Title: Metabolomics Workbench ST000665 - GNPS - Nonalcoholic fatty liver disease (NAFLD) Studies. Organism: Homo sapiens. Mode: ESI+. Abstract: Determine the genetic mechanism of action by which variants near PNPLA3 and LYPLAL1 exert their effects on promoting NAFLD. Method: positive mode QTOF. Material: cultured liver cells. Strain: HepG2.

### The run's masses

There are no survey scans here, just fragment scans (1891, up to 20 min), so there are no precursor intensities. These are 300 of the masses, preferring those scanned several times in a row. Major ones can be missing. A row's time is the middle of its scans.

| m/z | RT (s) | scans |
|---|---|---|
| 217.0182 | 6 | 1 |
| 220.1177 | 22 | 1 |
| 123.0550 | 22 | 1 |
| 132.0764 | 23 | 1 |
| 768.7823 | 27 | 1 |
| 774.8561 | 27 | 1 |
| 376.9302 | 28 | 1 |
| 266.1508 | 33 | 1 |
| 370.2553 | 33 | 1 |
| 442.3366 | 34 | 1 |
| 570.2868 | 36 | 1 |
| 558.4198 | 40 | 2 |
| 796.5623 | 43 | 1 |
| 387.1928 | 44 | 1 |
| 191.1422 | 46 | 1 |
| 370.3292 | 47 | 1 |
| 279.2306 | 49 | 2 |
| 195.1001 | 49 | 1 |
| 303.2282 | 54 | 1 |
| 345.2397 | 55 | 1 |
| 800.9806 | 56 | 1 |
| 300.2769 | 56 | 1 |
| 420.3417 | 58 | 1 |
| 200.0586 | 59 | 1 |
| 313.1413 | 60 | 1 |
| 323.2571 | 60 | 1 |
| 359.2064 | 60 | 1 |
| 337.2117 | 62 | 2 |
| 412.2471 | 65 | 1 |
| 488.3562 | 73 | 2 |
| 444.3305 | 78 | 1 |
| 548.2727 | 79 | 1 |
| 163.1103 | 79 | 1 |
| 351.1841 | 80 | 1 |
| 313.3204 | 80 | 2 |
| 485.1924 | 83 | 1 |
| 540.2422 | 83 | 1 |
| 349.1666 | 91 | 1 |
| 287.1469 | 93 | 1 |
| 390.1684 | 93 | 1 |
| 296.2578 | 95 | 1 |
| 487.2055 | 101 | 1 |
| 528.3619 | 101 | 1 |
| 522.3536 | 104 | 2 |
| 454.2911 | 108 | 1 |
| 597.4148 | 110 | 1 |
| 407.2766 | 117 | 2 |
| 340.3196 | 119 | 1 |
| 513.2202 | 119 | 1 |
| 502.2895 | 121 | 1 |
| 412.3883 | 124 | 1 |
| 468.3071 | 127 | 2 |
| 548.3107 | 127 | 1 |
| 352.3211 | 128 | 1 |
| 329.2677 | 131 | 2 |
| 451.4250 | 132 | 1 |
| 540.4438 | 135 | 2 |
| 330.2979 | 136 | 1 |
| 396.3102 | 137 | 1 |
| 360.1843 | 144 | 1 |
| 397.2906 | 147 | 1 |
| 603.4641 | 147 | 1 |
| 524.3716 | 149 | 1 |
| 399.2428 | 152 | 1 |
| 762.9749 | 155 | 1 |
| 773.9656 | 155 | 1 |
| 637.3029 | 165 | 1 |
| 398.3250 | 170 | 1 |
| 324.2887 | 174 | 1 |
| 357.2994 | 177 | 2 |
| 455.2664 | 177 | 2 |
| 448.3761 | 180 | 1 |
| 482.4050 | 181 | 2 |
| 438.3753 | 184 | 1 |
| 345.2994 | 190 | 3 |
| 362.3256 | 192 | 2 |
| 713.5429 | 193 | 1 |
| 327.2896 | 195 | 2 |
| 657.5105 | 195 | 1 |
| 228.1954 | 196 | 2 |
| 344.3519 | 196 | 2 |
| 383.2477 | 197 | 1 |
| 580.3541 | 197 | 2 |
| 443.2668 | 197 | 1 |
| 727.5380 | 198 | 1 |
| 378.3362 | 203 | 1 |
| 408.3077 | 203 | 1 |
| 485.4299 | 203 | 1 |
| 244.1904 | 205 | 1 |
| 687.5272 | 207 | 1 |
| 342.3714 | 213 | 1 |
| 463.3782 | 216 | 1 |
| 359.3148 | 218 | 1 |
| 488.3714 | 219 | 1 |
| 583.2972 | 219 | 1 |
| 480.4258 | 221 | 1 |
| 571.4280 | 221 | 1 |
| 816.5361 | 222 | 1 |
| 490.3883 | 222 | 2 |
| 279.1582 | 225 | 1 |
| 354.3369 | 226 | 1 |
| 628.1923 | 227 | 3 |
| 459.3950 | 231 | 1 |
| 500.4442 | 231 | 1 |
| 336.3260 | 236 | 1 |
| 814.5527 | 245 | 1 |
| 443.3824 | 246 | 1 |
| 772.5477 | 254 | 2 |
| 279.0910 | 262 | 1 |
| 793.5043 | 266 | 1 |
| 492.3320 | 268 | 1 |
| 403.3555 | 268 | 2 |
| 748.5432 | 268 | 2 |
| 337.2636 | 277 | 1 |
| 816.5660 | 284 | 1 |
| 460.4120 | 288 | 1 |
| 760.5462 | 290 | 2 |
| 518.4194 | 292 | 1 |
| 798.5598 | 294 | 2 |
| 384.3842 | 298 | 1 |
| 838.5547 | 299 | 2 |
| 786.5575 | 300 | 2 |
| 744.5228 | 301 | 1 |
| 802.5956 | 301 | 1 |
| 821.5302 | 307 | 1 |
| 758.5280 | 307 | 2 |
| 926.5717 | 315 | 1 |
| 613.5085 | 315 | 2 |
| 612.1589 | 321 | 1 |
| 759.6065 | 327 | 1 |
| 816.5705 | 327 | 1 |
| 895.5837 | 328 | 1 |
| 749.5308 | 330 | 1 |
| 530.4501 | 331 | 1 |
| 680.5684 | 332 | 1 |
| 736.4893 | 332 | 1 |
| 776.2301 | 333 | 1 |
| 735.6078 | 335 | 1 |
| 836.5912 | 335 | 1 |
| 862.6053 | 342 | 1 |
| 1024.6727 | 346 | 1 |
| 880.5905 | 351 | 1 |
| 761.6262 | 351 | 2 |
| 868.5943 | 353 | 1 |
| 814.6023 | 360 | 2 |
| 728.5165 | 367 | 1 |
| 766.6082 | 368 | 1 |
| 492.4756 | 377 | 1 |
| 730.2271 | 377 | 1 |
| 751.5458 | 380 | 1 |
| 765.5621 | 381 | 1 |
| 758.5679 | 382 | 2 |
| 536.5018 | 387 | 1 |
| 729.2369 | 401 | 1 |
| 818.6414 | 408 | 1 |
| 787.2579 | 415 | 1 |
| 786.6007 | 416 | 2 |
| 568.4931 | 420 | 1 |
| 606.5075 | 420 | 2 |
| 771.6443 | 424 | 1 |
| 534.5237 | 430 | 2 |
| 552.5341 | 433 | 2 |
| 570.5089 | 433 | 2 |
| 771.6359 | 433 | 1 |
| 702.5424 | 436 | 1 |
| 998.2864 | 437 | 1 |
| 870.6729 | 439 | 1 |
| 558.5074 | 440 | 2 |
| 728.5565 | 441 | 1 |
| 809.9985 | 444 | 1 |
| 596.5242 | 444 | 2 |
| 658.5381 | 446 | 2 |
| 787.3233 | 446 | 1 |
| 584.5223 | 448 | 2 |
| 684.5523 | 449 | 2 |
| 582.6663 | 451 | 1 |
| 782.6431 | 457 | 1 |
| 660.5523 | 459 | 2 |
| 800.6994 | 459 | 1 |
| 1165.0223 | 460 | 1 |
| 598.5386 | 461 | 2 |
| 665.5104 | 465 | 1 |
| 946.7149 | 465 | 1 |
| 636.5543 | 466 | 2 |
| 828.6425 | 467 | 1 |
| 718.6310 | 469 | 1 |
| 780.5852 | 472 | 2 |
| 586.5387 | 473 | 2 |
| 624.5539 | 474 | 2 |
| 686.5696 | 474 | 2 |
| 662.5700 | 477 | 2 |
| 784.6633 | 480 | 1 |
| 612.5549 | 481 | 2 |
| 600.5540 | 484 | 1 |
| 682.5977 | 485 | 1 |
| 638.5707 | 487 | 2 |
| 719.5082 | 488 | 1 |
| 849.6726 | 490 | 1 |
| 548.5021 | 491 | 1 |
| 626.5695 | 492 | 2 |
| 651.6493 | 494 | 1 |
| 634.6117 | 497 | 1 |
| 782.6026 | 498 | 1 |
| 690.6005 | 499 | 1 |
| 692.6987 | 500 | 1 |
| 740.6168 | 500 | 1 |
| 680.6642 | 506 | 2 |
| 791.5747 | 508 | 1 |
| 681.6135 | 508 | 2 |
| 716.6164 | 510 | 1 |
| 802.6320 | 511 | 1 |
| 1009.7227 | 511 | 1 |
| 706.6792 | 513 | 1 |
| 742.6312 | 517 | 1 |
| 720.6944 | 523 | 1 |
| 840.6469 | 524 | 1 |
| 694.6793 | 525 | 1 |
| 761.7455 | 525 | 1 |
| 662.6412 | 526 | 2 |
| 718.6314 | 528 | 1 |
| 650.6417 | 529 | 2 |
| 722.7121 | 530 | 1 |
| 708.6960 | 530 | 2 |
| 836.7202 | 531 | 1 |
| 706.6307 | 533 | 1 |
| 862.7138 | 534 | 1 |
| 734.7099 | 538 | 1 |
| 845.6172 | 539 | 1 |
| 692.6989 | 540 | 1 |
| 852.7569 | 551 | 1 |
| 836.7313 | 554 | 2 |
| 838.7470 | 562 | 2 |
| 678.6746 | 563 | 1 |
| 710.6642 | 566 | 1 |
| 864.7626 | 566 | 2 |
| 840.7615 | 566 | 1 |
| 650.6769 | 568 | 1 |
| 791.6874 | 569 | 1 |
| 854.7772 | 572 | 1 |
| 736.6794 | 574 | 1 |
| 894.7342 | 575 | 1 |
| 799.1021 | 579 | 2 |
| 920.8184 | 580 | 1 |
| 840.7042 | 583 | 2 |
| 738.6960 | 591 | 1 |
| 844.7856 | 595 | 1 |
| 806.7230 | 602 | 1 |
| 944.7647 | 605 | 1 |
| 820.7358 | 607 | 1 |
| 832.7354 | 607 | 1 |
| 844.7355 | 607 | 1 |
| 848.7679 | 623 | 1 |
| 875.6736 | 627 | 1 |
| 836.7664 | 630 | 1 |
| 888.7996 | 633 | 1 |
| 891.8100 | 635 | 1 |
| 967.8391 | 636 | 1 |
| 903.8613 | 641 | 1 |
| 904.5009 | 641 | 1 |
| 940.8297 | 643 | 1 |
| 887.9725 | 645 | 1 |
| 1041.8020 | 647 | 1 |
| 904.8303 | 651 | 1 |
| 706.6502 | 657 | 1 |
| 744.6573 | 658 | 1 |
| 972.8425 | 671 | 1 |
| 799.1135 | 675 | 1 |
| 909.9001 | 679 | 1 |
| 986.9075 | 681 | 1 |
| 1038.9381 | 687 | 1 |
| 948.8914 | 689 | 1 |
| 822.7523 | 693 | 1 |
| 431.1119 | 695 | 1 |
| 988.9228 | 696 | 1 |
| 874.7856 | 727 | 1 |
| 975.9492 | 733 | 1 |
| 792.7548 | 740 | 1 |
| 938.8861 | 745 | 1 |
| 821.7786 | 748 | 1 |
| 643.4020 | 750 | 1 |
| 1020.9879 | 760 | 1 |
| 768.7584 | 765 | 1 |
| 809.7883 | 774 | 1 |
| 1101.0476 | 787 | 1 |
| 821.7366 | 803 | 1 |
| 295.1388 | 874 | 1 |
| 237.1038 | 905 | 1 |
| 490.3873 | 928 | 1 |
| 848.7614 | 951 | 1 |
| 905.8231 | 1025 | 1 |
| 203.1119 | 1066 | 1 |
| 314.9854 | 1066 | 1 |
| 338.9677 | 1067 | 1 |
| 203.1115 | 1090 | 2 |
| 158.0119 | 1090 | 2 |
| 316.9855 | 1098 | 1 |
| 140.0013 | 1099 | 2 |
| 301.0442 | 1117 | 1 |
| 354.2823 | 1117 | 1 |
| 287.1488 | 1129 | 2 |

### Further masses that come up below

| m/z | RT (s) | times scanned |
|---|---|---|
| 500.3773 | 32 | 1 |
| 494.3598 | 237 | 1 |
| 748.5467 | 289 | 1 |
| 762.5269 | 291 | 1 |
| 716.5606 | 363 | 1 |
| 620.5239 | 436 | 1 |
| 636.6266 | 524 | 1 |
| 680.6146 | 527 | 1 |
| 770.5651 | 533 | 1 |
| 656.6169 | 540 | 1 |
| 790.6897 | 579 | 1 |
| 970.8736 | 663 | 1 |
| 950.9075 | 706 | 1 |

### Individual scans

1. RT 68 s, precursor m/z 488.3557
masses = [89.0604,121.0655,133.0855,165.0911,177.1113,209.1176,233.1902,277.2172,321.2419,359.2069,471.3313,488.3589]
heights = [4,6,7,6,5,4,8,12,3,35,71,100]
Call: Likely CC(C)(C)CC(C)(C)c1ccc(OCCOCCOCCOCCOCCOCCO)cc1 (C26H46O7, [M+NH4]+). Likely class: Benzene and substituted derivatives.
Peaks: 488.3589 = precursor; 471.3313 = C26H47O7+ loss of NH3; 359.2069 = C18H31O7+ from *c1ccc(OCCOCCOCCOCCOCCOCCO)cc1; 233.1902 = C16H25O+ from *CCOc1ccc(C(C)(C)CC(C)(C)C)cc1; 209.1176 = C12H17O3+; 165.0911 = C10H13O2+; 121.0655 = C8H9O+
Structure candidates for C26H46O7 [M+NH4]+, most likely first: CC(C)(C)CC(C)(C)c1ccc(OCCOCCOCCOCCOCCOCCO)cc1 0.78; none of these 0.22

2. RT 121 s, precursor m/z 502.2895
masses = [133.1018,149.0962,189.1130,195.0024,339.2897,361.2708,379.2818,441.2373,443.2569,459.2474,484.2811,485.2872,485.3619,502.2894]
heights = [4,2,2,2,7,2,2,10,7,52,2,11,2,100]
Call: Level 3: C23H46NO7P | [M+Na]+ | LPE 18:1 or isomer.
Peaks: 502.2894 = precursor; 459.2474 = C21H41NaO7P+ loss of C2H5N; 441.2373 = C21H39NaO6P+ loss of C2H7NO; 379.2818 = C21H40NaO4+; 361.2708 = C21H38NaO3+; 339.2897 = C21H39O3+; 195.0024 = C3H9NaO6P+

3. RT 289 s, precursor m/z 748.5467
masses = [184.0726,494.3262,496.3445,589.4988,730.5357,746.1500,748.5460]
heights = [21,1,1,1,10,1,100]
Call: Tentatively the lipid PC 32:1;O (C40H78NO9P, [M+H]+).
Peaks: 748.5460 = precursor; 730.5357 = C40H77NO8P+ loss of H2O; 494.3262 = C24H49NO7P+; 184.0726 = C5H15NO4P+

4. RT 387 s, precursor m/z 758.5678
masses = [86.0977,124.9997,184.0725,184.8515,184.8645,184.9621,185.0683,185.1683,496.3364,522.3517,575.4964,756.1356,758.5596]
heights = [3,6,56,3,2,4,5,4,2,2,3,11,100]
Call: Lipid: PC 34:2 (C42H80NO8P, [M+H]+). Only the total of carbons and double bonds is known.
Peaks: 184.0725 = C5H15NO4P+; 124.9997 = C2H6O4P+

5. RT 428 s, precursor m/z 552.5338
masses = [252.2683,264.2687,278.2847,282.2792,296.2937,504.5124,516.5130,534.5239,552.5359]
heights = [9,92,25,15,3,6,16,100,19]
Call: Fragments are those of a ceramide. Mass fits Cer 18:1;O2/17:0, C35H69NO3, as [M+H]+.
Peaks: 552.5359 = precursor; 534.5239 = C35H68NO2+ loss of H2O; 516.5130 = C35H66NO+ loss of 2 H2O; 504.5124 = C34H66NO+ loss of CH4O2; 282.2792 = C18H36NO+; 278.2847 = C19H36N+; 264.2687 = C18H34N+; 252.2683 = C17H34N+

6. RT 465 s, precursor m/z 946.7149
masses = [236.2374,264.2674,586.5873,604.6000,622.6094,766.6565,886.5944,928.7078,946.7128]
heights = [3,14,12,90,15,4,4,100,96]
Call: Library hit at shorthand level: Hex2Cer 18:1;O2/22:0 | C52H99NO13 | [M+H]+. Belongs to dihexosylceramide.
Peaks: 946.7128 = precursor; 928.7078 = C52H98NO12+ loss of H2O; 766.6565 = C46H88NO7+; 604.6000 = C40H78NO2+; 264.2674 = C18H34N+; 236.2374 = C16H30N+

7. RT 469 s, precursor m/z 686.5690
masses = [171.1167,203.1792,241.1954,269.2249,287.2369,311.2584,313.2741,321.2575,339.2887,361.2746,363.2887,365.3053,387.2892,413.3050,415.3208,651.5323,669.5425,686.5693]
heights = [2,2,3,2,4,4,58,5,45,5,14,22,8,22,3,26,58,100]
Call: Level 3: DG 40:6 | C43H72O5 | [M+NH4]+.
Peaks: 686.5693 = precursor; 669.5425 = C43H73O5+ loss of NH3; 651.5323 = C43H71O4+ loss of H2O + NH3; 415.3208 = C27H43O3+; 413.3050 = C27H41O3+; 387.2892 = C25H39O3+; 365.3053 = C23H41O3+; 363.2887 = C23H39O3+; 361.2746 = C23H37O3+; 339.2887 = C21H39O3+; 321.2575 = C24H33+; 313.2741 = C19H37O3+; 311.2584 = C19H35O3+; 287.2369 = C20H31O+; 241.1954 = C18H25+; 203.1792 = C15H23+

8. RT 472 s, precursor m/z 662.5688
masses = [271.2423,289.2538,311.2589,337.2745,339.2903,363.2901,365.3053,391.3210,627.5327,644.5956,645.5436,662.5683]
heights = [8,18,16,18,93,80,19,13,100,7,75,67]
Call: diacylglycerol; DG 18:1_20:3; C41H72O5; [M+NH4]+.
Peaks: 662.5683 = precursor; 645.5436 = C41H73O5+ loss of NH3; 627.5327 = C41H71O4+ loss of H2O + NH3; 391.3210 = C25H43O3+; 365.3053 = C23H41O3+; 363.2901 = C23H39O3+; 339.2903 = C21H39O3+; 337.2745 = C21H37O3+; 311.2589 = C19H35O3+; 289.2538 = C20H33O+; 271.2423 = C20H31+

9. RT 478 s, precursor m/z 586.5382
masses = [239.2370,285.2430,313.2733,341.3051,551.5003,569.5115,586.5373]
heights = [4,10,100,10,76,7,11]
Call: Fragments are those of a diacylglycerol. Mass fits DG 16:0_16:0, C35H68O5, as [M+NH4]+.
Peaks: 586.5373 = precursor; 569.5115 = C35H69O5+ loss of NH3; 341.3051 = C21H41O3+; 313.2733 = C19H37O3+; 285.2430 = C17H33O3+; 239.2370 = C16H31O+

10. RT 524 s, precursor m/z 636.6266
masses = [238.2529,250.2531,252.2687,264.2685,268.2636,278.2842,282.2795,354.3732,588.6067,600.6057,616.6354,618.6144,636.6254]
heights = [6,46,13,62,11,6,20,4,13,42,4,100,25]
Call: ceramide; Cer 41:1;O2; C41H81NO3; [M+H]+.
Peaks: 636.6254 = precursor; 600.6057 = C41H78NO+ loss of 2 H2O; 588.6067 = C40H78NO+ loss of CH4O2; 354.3732 = C23H48NO+; 282.2795 = C18H36NO+; 278.2842 = C19H36N+; 268.2636 = C17H34NO+; 264.2685 = C18H34N+; 252.2687 = C17H34N+; 250.2531 = C17H32N+; 238.2529 = C16H32N+

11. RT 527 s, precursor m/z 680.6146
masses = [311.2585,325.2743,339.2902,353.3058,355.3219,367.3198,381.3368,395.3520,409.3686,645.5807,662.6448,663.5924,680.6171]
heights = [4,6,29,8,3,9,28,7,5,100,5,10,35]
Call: The fragments point to diacylglycerol: DG 18:1_21:1, C42H78O5, [M+NH4]+. Double-bond positions are not determined.
Peaks: 680.6171 = precursor; 663.5924 = C42H79O5+ loss of NH3; 645.5807 = C42H77O4+ loss of H2O + NH3; 409.3686 = C26H49O3+; 395.3520 = C25H47O3+; 381.3368 = C24H45O3+; 367.3198 = C23H43O3+; 353.3058 = C22H41O3+; 339.2902 = C21H39O3+; 325.2743 = C20H37O3+; 311.2585 = C19H35O3+

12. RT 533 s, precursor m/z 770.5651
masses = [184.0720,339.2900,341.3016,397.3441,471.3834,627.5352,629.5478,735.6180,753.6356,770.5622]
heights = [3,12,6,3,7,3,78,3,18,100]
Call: [M+H]+ of PE 38:3, C43H80NO8P (rule-based lipid annotation). Sum composition; the individual chains are not resolved.
Peaks: 770.5622 = precursor; 629.5478 = C41H73O4+; 471.3834 = C31H51O3+; 339.2900 = C21H39O3+

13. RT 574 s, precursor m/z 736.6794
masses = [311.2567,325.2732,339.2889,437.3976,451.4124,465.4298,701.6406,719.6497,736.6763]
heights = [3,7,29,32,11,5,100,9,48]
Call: [M+NH4]+ of DG 43:2, C46H86O5 (rule-based lipid annotation).
Peaks: 736.6763 = precursor; 701.6406 = C46H85O4+ loss of H2O + NH3; 465.4298 = C30H57O3+; 451.4124 = C29H55O3+; 437.3976 = C28H53O3+; 339.2889 = C21H39O3+; 325.2732 = C20H37O3+

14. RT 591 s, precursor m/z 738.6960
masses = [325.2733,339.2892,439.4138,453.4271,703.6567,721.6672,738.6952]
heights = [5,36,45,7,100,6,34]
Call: The fragments point to diacylglycerol: DG 18:1_25:0, C46H88O5, [M+NH4]+.
Peaks: 738.6952 = precursor; 721.6672 = C46H89O5+ loss of NH3; 703.6567 = C46H87O4+ loss of H2O + NH3; 439.4138 = C28H55O3+; 339.2892 = C21H39O3+; 325.2733 = C20H37O3+

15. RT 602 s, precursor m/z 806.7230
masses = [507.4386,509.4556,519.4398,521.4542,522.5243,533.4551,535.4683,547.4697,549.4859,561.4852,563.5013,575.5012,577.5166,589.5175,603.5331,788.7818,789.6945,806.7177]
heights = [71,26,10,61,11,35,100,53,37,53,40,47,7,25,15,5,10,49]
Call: Level 3: TG 47:2 | C50H92O6 | [M+NH4]+.
Peaks: 806.7177 = precursor; 789.6945 = C50H93O6+ loss of NH3; 603.5331 = C39H71O4+; 589.5175 = C38H69O4+; 577.5166 = C37H69O4+; 575.5012 = C37H67O4+; 563.5013 = C36H67O4+; 561.4852 = C36H65O4+; 549.4859 = C35H65O4+; 547.4697 = C35H63O4+; 533.4551 = C34H61O4+; 522.5243 = C34H68NO2+; 521.4542 = C33H61O4+; 519.4398 = C33H59O4+; 509.4556 = C32H61O4+; 507.4386 = C32H59O4+

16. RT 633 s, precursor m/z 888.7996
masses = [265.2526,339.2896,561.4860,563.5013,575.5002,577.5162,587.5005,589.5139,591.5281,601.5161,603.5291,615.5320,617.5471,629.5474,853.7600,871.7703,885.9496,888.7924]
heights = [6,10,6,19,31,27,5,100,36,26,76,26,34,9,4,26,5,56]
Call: [M+NH4]+ of TG 53:3, C56H102O6 (rule-based lipid annotation). Sum composition; the individual chains are not resolved.
Peaks: 888.7924 = precursor; 853.7600 = C56H101O5+ loss of H2O + NH3; 629.5474 = C41H73O4+; 617.5471 = C40H73O4+; 615.5320 = C40H71O4+; 601.5161 = C39H69O4+; 587.5005 = C38H67O4+; 577.5162 = C37H69O4+; 563.5013 = C36H67O4+; 561.4860 = C36H65O4+; 339.2896 = C21H39O3+; 265.2526 = C18H33O+

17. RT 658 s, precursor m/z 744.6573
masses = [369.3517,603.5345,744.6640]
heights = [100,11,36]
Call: Probably CE 24:5, C51H82O2, as [M+NH4]+.
Peaks: 744.6640 = precursor; 603.5345 = C42H69NO+•; 369.3517 = C27H45+

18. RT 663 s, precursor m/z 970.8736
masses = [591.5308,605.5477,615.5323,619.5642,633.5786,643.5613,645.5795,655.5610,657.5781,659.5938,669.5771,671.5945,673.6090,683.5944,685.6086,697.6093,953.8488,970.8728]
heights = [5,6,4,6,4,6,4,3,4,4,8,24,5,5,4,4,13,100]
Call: Level 3: TG 59:4 | C62H112O6 | [M+NH4]+.
Peaks: 970.8728 = precursor; 953.8488 = C62H113O6+ loss of NH3; 697.6093 = C46H81O4+; 683.5944 = C45H79O4+; 671.5945 = C44H79O4+; 645.5795 = C42H77O4+; 633.5786 = C41H77O4+; 619.5642 = C40H75O4+; 615.5323 = C40H71O4+; 605.5477 = C39H73O4+

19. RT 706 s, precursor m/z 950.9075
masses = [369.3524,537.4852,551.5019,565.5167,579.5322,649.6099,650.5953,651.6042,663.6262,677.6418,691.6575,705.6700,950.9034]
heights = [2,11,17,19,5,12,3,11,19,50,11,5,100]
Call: Lipid: TG 57:0 (C60H116O6, [M+NH4]+).
Peaks: 950.9034 = precursor; 691.6575 = C45H87O4+; 677.6418 = C44H85O4+; 663.6262 = C43H83O4+; 649.6099 = C42H81O4+; 579.5322 = C37H71O4+; 565.5167 = C36H69O4+; 551.5019 = C35H67O4+; 537.4852 = C34H65O4+

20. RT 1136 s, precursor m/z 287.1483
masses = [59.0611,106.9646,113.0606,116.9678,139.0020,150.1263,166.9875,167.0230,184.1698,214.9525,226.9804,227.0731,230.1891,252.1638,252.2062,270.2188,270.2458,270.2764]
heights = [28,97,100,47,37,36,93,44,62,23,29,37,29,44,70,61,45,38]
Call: [M+H]+ of C14H22O6; best candidate, uncertain: C=C(C)C(=O)OCCOCCOCCOC(=O)C(=C)C. Much of the strong signal is not assigned to this ion.

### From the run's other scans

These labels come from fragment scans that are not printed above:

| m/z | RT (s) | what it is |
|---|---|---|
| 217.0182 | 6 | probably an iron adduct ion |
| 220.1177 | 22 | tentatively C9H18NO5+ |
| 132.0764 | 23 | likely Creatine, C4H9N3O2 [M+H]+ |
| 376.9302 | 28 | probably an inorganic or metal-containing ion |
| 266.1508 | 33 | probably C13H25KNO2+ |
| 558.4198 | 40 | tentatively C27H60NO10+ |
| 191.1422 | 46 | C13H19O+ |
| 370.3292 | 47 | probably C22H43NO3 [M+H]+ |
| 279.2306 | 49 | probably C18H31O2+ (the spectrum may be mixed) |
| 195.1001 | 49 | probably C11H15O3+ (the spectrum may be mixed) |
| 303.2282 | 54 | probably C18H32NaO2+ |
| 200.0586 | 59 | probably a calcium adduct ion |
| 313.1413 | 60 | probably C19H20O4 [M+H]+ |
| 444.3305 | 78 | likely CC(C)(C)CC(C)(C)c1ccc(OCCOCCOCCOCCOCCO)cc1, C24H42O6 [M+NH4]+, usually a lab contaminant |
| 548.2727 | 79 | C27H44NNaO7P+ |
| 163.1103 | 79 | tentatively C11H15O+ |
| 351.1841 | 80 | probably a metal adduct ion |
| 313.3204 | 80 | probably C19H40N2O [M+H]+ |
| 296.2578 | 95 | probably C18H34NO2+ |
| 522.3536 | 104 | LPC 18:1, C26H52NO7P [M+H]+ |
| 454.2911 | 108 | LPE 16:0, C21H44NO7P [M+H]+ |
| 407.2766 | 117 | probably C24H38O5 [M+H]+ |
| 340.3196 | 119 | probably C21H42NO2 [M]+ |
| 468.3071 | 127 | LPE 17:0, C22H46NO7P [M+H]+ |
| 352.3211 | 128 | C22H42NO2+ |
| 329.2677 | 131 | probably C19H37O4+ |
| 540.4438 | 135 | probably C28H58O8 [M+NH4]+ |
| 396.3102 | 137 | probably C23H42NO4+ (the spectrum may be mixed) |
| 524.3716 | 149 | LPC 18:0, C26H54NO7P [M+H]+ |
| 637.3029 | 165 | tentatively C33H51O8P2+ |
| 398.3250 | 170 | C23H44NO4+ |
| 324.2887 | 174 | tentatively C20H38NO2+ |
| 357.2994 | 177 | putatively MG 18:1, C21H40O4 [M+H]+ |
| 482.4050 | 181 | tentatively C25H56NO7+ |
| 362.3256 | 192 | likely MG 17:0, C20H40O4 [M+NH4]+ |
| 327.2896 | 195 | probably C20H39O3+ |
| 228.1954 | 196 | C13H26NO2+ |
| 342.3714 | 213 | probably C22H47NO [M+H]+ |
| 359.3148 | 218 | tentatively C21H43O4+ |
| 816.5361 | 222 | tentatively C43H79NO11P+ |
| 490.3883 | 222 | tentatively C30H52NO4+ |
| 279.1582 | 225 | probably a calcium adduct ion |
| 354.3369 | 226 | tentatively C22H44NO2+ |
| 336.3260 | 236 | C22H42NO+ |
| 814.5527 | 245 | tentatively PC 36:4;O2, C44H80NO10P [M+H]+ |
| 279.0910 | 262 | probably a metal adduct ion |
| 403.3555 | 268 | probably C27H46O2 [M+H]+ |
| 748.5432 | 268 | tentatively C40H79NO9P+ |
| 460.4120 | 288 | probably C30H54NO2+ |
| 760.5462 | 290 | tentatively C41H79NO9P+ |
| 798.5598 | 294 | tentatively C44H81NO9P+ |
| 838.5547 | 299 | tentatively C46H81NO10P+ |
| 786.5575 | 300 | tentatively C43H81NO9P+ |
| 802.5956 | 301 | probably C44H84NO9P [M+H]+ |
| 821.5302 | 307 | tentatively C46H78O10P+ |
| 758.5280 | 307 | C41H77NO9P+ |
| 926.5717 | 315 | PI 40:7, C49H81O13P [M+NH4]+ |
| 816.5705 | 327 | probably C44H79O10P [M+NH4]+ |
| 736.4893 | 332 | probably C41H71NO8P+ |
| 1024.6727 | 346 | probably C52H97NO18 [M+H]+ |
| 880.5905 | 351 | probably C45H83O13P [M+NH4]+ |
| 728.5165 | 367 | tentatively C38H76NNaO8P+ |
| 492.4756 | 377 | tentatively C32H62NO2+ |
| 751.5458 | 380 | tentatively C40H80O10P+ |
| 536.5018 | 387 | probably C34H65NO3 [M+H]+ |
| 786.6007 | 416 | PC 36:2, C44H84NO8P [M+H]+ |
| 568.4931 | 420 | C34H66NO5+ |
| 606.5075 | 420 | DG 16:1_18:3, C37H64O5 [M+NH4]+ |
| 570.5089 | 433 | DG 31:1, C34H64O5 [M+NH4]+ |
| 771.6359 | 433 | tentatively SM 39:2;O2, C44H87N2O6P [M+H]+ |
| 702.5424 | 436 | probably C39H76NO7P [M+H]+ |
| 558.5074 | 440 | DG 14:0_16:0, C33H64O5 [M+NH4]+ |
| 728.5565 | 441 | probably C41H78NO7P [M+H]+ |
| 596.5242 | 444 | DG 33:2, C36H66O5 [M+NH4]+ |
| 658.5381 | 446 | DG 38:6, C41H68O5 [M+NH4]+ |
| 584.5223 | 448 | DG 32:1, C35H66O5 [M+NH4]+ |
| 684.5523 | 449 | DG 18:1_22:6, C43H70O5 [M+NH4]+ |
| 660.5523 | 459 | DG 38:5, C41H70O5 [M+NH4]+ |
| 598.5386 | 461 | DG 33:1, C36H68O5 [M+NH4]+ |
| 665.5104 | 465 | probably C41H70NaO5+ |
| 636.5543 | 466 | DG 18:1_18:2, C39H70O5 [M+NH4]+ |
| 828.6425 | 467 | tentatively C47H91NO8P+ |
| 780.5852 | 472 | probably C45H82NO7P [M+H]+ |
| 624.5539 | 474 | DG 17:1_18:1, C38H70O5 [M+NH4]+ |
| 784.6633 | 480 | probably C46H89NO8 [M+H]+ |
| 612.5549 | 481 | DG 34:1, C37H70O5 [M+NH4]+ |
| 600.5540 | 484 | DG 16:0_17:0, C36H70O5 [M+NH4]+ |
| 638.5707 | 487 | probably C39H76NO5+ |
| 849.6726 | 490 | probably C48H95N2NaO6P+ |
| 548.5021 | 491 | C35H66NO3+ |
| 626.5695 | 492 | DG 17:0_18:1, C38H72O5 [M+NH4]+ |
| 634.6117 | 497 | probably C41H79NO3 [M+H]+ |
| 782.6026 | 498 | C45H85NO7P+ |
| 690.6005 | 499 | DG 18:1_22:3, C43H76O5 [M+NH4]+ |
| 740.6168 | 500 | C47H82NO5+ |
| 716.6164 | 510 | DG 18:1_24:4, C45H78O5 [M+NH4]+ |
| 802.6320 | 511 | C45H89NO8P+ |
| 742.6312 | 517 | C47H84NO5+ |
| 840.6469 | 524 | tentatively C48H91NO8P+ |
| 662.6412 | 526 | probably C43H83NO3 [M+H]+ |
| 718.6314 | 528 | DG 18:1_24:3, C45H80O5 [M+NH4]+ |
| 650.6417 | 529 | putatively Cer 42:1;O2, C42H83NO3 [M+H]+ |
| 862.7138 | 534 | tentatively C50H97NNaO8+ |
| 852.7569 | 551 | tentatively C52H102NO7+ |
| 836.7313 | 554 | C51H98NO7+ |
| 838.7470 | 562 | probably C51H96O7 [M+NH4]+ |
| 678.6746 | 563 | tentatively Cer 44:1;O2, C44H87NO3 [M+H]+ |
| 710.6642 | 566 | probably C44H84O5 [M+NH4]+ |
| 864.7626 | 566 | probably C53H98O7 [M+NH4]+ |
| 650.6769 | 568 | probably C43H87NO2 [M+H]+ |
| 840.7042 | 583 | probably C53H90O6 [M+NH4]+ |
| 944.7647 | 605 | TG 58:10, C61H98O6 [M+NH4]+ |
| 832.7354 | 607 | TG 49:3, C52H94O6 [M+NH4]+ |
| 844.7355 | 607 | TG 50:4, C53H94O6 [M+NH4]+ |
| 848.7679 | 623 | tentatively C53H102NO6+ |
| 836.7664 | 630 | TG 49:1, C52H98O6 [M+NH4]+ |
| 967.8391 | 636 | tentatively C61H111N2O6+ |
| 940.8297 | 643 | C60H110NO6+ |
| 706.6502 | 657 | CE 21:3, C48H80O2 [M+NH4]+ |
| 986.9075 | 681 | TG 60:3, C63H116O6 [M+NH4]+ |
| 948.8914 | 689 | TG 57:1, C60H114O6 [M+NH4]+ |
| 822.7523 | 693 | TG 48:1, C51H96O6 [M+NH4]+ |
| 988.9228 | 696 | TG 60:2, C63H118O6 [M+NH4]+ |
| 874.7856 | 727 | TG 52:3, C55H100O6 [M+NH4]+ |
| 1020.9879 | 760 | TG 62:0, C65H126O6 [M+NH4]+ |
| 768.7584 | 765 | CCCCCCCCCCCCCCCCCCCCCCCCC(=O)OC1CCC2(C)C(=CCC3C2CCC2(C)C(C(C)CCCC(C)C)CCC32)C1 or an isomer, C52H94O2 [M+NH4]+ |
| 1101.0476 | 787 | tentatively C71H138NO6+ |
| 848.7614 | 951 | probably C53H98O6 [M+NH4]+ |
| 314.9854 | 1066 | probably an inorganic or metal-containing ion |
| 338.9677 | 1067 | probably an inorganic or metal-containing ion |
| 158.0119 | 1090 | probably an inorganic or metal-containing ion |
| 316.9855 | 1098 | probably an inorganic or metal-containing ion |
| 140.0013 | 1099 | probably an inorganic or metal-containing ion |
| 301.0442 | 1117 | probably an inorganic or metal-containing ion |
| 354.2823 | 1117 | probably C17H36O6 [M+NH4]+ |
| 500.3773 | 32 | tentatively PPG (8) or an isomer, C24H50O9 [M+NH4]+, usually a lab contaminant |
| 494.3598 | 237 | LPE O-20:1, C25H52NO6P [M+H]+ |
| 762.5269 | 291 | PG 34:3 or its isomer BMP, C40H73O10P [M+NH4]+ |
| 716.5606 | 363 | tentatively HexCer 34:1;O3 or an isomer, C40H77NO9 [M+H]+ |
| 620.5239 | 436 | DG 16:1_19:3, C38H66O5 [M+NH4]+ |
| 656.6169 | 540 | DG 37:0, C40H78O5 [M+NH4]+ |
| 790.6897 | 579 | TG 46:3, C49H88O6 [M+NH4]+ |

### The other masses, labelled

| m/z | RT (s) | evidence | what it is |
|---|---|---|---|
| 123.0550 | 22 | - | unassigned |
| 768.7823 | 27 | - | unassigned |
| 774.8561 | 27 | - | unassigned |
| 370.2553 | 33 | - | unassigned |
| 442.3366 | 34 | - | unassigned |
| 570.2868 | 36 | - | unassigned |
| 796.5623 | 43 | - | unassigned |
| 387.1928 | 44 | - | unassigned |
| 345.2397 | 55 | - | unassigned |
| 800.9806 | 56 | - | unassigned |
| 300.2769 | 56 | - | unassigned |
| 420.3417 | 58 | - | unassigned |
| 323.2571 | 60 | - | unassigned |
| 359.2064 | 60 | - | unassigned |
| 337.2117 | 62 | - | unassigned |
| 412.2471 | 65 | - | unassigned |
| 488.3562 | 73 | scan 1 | likely CC(C)(C)CC(C)(C)c1ccc(OCCOCCOCCOCCOCCOCCO)cc1, C26H46O7 [M+NH4]+, usually a lab contaminant |
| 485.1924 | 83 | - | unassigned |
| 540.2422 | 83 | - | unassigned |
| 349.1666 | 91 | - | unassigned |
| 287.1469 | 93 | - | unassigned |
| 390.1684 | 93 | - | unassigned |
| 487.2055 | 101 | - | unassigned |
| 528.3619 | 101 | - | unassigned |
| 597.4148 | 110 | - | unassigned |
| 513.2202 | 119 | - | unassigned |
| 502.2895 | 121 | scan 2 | tentatively LPE 18:1 or an isomer, C23H46NO7P [M+Na]+ |
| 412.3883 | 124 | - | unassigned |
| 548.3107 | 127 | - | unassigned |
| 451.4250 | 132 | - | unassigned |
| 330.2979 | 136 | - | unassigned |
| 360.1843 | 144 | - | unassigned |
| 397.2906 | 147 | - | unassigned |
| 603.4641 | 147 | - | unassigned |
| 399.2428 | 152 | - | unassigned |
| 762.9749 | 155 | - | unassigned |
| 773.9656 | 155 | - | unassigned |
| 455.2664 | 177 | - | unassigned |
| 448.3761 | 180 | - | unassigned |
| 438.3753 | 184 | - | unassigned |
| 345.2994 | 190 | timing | probably [M+H]+ of the molecule that gives 362.3256 (likely MG 17:0) |
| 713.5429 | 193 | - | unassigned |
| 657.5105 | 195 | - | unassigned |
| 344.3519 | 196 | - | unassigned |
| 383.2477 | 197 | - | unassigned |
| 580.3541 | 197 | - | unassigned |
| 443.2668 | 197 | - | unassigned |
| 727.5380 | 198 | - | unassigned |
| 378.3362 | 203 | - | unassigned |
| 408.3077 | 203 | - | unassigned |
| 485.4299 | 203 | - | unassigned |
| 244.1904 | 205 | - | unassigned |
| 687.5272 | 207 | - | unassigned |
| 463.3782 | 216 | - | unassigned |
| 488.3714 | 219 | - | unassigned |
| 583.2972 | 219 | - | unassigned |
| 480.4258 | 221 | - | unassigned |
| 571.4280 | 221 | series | probably a PEG-type polymer or detergent, in a series with steps of C2H4O |
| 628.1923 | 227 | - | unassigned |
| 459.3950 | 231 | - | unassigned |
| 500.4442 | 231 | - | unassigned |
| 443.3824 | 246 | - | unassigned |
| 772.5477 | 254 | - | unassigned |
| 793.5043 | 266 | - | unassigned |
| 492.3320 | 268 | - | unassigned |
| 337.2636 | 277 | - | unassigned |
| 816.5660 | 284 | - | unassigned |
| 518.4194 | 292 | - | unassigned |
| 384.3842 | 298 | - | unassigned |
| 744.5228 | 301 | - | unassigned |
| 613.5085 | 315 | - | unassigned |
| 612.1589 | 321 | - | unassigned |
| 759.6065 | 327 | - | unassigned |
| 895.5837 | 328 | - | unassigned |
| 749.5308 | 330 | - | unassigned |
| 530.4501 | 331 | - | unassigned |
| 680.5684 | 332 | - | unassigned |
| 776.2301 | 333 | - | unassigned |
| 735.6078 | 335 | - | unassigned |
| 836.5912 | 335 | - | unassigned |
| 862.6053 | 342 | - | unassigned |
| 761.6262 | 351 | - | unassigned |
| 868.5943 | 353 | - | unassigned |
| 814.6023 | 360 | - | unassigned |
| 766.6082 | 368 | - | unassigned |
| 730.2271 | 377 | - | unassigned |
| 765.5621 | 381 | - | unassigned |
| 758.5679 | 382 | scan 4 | PC 34:2, C42H80NO8P [M+H]+ |
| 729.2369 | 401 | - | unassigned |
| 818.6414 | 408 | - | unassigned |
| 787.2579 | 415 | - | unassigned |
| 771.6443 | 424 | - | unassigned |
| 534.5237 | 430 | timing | probably [M+H-H2O]+ of the molecule that gives 552.5341 (Cer 18:1;O2/17:0) |
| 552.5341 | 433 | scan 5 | Cer 18:1;O2/17:0, C35H69NO3 [M+H]+ |
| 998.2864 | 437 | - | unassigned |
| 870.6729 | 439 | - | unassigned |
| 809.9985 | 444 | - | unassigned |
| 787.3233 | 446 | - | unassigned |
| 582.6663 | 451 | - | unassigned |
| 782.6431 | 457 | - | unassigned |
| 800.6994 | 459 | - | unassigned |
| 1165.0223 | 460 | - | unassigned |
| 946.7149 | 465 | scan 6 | putatively Hex2Cer 18:1;O2/22:0, C52H99NO13 [M+H]+ |
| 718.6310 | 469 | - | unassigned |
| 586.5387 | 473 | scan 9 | DG 16:0_16:0, C35H68O5 [M+NH4]+ |
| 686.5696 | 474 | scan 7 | DG 40:6, C43H72O5 [M+NH4]+ |
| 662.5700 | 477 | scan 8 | DG 18:1_20:3, C41H72O5 [M+NH4]+ |
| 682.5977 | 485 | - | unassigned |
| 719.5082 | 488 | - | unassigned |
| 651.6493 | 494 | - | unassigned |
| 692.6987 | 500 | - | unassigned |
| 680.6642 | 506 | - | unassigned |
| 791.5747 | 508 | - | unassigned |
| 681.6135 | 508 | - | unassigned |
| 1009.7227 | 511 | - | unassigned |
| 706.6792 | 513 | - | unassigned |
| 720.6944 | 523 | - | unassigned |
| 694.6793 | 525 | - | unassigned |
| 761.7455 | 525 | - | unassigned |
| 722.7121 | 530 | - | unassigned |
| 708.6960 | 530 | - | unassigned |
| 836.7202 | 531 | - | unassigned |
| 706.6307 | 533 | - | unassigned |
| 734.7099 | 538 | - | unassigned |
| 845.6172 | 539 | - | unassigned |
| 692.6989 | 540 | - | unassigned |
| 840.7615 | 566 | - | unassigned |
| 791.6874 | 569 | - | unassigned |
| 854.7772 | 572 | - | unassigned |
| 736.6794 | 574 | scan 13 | DG 43:2, C46H86O5 [M+NH4]+ |
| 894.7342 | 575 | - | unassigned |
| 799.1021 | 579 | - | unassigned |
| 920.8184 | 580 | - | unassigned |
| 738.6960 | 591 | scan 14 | DG 18:1_25:0, C46H88O5 [M+NH4]+ |
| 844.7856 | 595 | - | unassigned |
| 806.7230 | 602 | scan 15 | TG 47:2, C50H92O6 [M+NH4]+ |
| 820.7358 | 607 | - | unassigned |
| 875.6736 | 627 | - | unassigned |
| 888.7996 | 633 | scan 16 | TG 53:3, C56H102O6 [M+NH4]+ |
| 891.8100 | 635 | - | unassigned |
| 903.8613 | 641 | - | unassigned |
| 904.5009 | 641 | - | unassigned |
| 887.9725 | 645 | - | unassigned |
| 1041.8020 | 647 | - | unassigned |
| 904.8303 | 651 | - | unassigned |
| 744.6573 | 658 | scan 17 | likely CE 24:5, C51H82O2 [M+NH4]+ |
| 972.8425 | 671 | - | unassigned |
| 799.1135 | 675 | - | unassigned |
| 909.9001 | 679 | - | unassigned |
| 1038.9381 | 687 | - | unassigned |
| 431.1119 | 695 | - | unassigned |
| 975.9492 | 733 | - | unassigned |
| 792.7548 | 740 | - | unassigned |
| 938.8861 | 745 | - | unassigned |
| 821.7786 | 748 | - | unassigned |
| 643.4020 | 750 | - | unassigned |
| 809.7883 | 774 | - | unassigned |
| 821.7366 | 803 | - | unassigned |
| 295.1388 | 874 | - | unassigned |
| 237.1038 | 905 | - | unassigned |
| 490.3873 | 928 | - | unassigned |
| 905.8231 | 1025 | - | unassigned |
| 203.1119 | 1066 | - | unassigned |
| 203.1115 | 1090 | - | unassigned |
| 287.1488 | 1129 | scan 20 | tentatively C=C(C)C(=O)OCCOCCOCCOC(=O)C(=C)C, C14H22O6 [M+H]+ (the spectrum may be mixed), usually a lab contaminant |
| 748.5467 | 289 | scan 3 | tentatively PC 32:1;O, C40H78NO9P [M+H]+ |
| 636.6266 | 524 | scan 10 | Cer 41:1;O2, C41H81NO3 [M+H]+ |
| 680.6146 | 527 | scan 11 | DG 18:1_21:1, C42H78O5 [M+NH4]+ |
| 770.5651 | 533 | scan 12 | PE 38:3, C43H80NO8P [M+H]+ |
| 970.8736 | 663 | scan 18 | TG 59:4, C62H112O6 [M+NH4]+ |
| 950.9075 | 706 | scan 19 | TG 57:0, C60H116O6 [M+NH4]+ |

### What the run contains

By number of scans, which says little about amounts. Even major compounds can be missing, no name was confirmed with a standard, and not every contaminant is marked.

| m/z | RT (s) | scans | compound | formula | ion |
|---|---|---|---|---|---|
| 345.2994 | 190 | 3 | likely MG 17:0 | C20H40O4 | probably [M+H]+ |
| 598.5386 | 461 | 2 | DG 33:1 | C36H68O5 | [M+NH4]+ |
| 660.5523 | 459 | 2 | DG 38:5 | C41H70O5 | [M+NH4]+ |
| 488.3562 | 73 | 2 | likely CC(C)(C)CC(C)(C)c1ccc(OCCOCCOCCOCCOCCOCCO)cc1, usually a lab contaminant | C26H46O7 | [M+NH4]+ |
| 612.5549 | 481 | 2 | DG 34:1 | C37H70O5 | [M+NH4]+ |
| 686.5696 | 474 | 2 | DG 40:6 | C43H72O5 | [M+NH4]+ |
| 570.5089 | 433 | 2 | DG 31:1 | C34H64O5 | [M+NH4]+ |
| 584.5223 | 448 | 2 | DG 32:1 | C35H66O5 | [M+NH4]+ |
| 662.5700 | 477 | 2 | DG 18:1_20:3 | C41H72O5 | [M+NH4]+ |
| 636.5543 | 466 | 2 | DG 18:1_18:2 | C39H70O5 | [M+NH4]+ |
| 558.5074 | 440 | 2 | DG 14:0_16:0 | C33H64O5 | [M+NH4]+ |
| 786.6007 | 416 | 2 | PC 36:2 | C44H84NO8P | [M+H]+ |
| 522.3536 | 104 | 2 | LPC 18:1 | C26H52NO7P | [M+H]+ |
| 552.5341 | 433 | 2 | Cer 18:1;O2/17:0 | C35H69NO3 | [M+H]+ |
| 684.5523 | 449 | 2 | DG 18:1_22:6 | C43H70O5 | [M+NH4]+ |
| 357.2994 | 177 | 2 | putatively MG 18:1 | C21H40O4 | [M+H]+ |
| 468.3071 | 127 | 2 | LPE 17:0 | C22H46NO7P | [M+H]+ |
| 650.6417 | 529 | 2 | putatively Cer 42:1;O2 | C42H83NO3 | [M+H]+ |
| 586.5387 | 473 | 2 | DG 16:0_16:0 | C35H68O5 | [M+NH4]+ |
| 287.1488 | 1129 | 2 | tentatively C=C(C)C(=O)OCCOCCOCCOC(=O)C(=C)C (the spectrum may be mixed), usually a lab contaminant | C14H22O6 | [M+H]+ |
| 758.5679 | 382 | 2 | PC 34:2 | C42H80NO8P | [M+H]+ |
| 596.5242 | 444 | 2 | DG 33:2 | C36H66O5 | [M+NH4]+ |
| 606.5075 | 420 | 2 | DG 16:1_18:3 | C37H64O5 | [M+NH4]+ |
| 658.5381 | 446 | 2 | DG 38:6 | C41H68O5 | [M+NH4]+ |
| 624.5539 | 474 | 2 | DG 17:1_18:1 | C38H70O5 | [M+NH4]+ |
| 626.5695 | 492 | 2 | DG 17:0_18:1 | C38H72O5 | [M+NH4]+ |
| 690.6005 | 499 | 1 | DG 18:1_22:3 | C43H76O5 | [M+NH4]+ |
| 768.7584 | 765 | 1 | CCCCCCCCCCCCCCCCCCCCCCCCC(=O)OC1CCC2(C)C(=CCC3C2CCC2(C)C(C(C)CCCC(C)C)CCC32)C1 or an isomer | C52H94O2 | [M+NH4]+ |
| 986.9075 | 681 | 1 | TG 60:3 | C63H116O6 | [M+NH4]+ |
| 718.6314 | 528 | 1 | DG 18:1_24:3 | C45H80O5 | [M+NH4]+ |
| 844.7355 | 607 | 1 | TG 50:4 | C53H94O6 | [M+NH4]+ |
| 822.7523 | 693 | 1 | TG 48:1 | C51H96O6 | [M+NH4]+ |
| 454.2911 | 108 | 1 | LPE 16:0 | C21H44NO7P | [M+H]+ |
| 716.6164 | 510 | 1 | DG 18:1_24:4 | C45H78O5 | [M+NH4]+ |
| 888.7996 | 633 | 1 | TG 53:3 | C56H102O6 | [M+NH4]+ |
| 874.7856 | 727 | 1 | TG 52:3 | C55H100O6 | [M+NH4]+ |
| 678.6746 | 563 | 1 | tentatively Cer 44:1;O2 | C44H87NO3 | [M+H]+ |
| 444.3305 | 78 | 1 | likely CC(C)(C)CC(C)(C)c1ccc(OCCOCCOCCOCCOCCO)cc1, usually a lab contaminant | C24H42O6 | [M+NH4]+ |
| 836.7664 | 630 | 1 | TG 49:1 | C52H98O6 | [M+NH4]+ |
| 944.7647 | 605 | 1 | TG 58:10 | C61H98O6 | [M+NH4]+ |
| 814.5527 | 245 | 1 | tentatively PC 36:4;O2 | C44H80NO10P | [M+H]+ |
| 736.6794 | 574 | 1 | DG 43:2 | C46H86O5 | [M+NH4]+ |
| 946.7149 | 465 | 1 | putatively Hex2Cer 18:1;O2/22:0 | C52H99NO13 | [M+H]+ |
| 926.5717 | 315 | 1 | PI 40:7 | C49H81O13P | [M+NH4]+ |
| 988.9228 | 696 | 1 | TG 60:2 | C63H118O6 | [M+NH4]+ |
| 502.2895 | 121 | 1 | tentatively LPE 18:1 or an isomer | C23H46NO7P | [M+Na]+ |
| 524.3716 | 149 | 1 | LPC 18:0 | C26H54NO7P | [M+H]+ |
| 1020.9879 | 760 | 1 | TG 62:0 | C65H126O6 | [M+NH4]+ |
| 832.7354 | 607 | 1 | TG 49:3 | C52H94O6 | [M+NH4]+ |
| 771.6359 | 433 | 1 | tentatively SM 39:2;O2 | C44H87N2O6P | [M+H]+ |
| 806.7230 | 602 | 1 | TG 47:2 | C50H92O6 | [M+NH4]+ |
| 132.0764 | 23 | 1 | likely Creatine | C4H9N3O2 | [M+H]+ |
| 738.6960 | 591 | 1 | DG 18:1_25:0 | C46H88O5 | [M+NH4]+ |
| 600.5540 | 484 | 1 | DG 16:0_17:0 | C36H70O5 | [M+NH4]+ |
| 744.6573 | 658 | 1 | likely CE 24:5 | C51H82O2 | [M+NH4]+ |
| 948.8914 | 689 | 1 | TG 57:1 | C60H114O6 | [M+NH4]+ |
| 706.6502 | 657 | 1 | CE 21:3 | C48H80O2 | [M+NH4]+ |
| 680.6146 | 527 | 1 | DG 18:1_21:1 | C42H78O5 | [M+NH4]+ |
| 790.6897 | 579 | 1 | TG 46:3 | C49H88O6 | [M+NH4]+ |
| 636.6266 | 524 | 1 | Cer 41:1;O2 | C41H81NO3 | [M+H]+ |
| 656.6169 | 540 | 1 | DG 37:0 | C40H78O5 | [M+NH4]+ |
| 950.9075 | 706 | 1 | TG 57:0 | C60H116O6 | [M+NH4]+ |
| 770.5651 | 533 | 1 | PE 38:3 | C43H80NO8P | [M+H]+ |
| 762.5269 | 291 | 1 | PG 34:3 or its isomer BMP | C40H73O10P | [M+NH4]+ |
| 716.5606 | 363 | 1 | tentatively HexCer 34:1;O3 or an isomer | C40H77NO9 | [M+H]+ |
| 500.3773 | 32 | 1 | tentatively PPG (8) or an isomer, usually a lab contaminant | C24H50O9 | [M+NH4]+ |
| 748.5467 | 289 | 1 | tentatively PC 32:1;O | C40H78NO9P | [M+H]+ |
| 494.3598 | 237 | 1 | LPE O-20:1 | C25H52NO6P | [M+H]+ |
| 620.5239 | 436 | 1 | DG 16:1_19:3 | C38H66O5 | [M+NH4]+ |
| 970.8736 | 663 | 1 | TG 59:4 | C62H112O6 | [M+NH4]+ |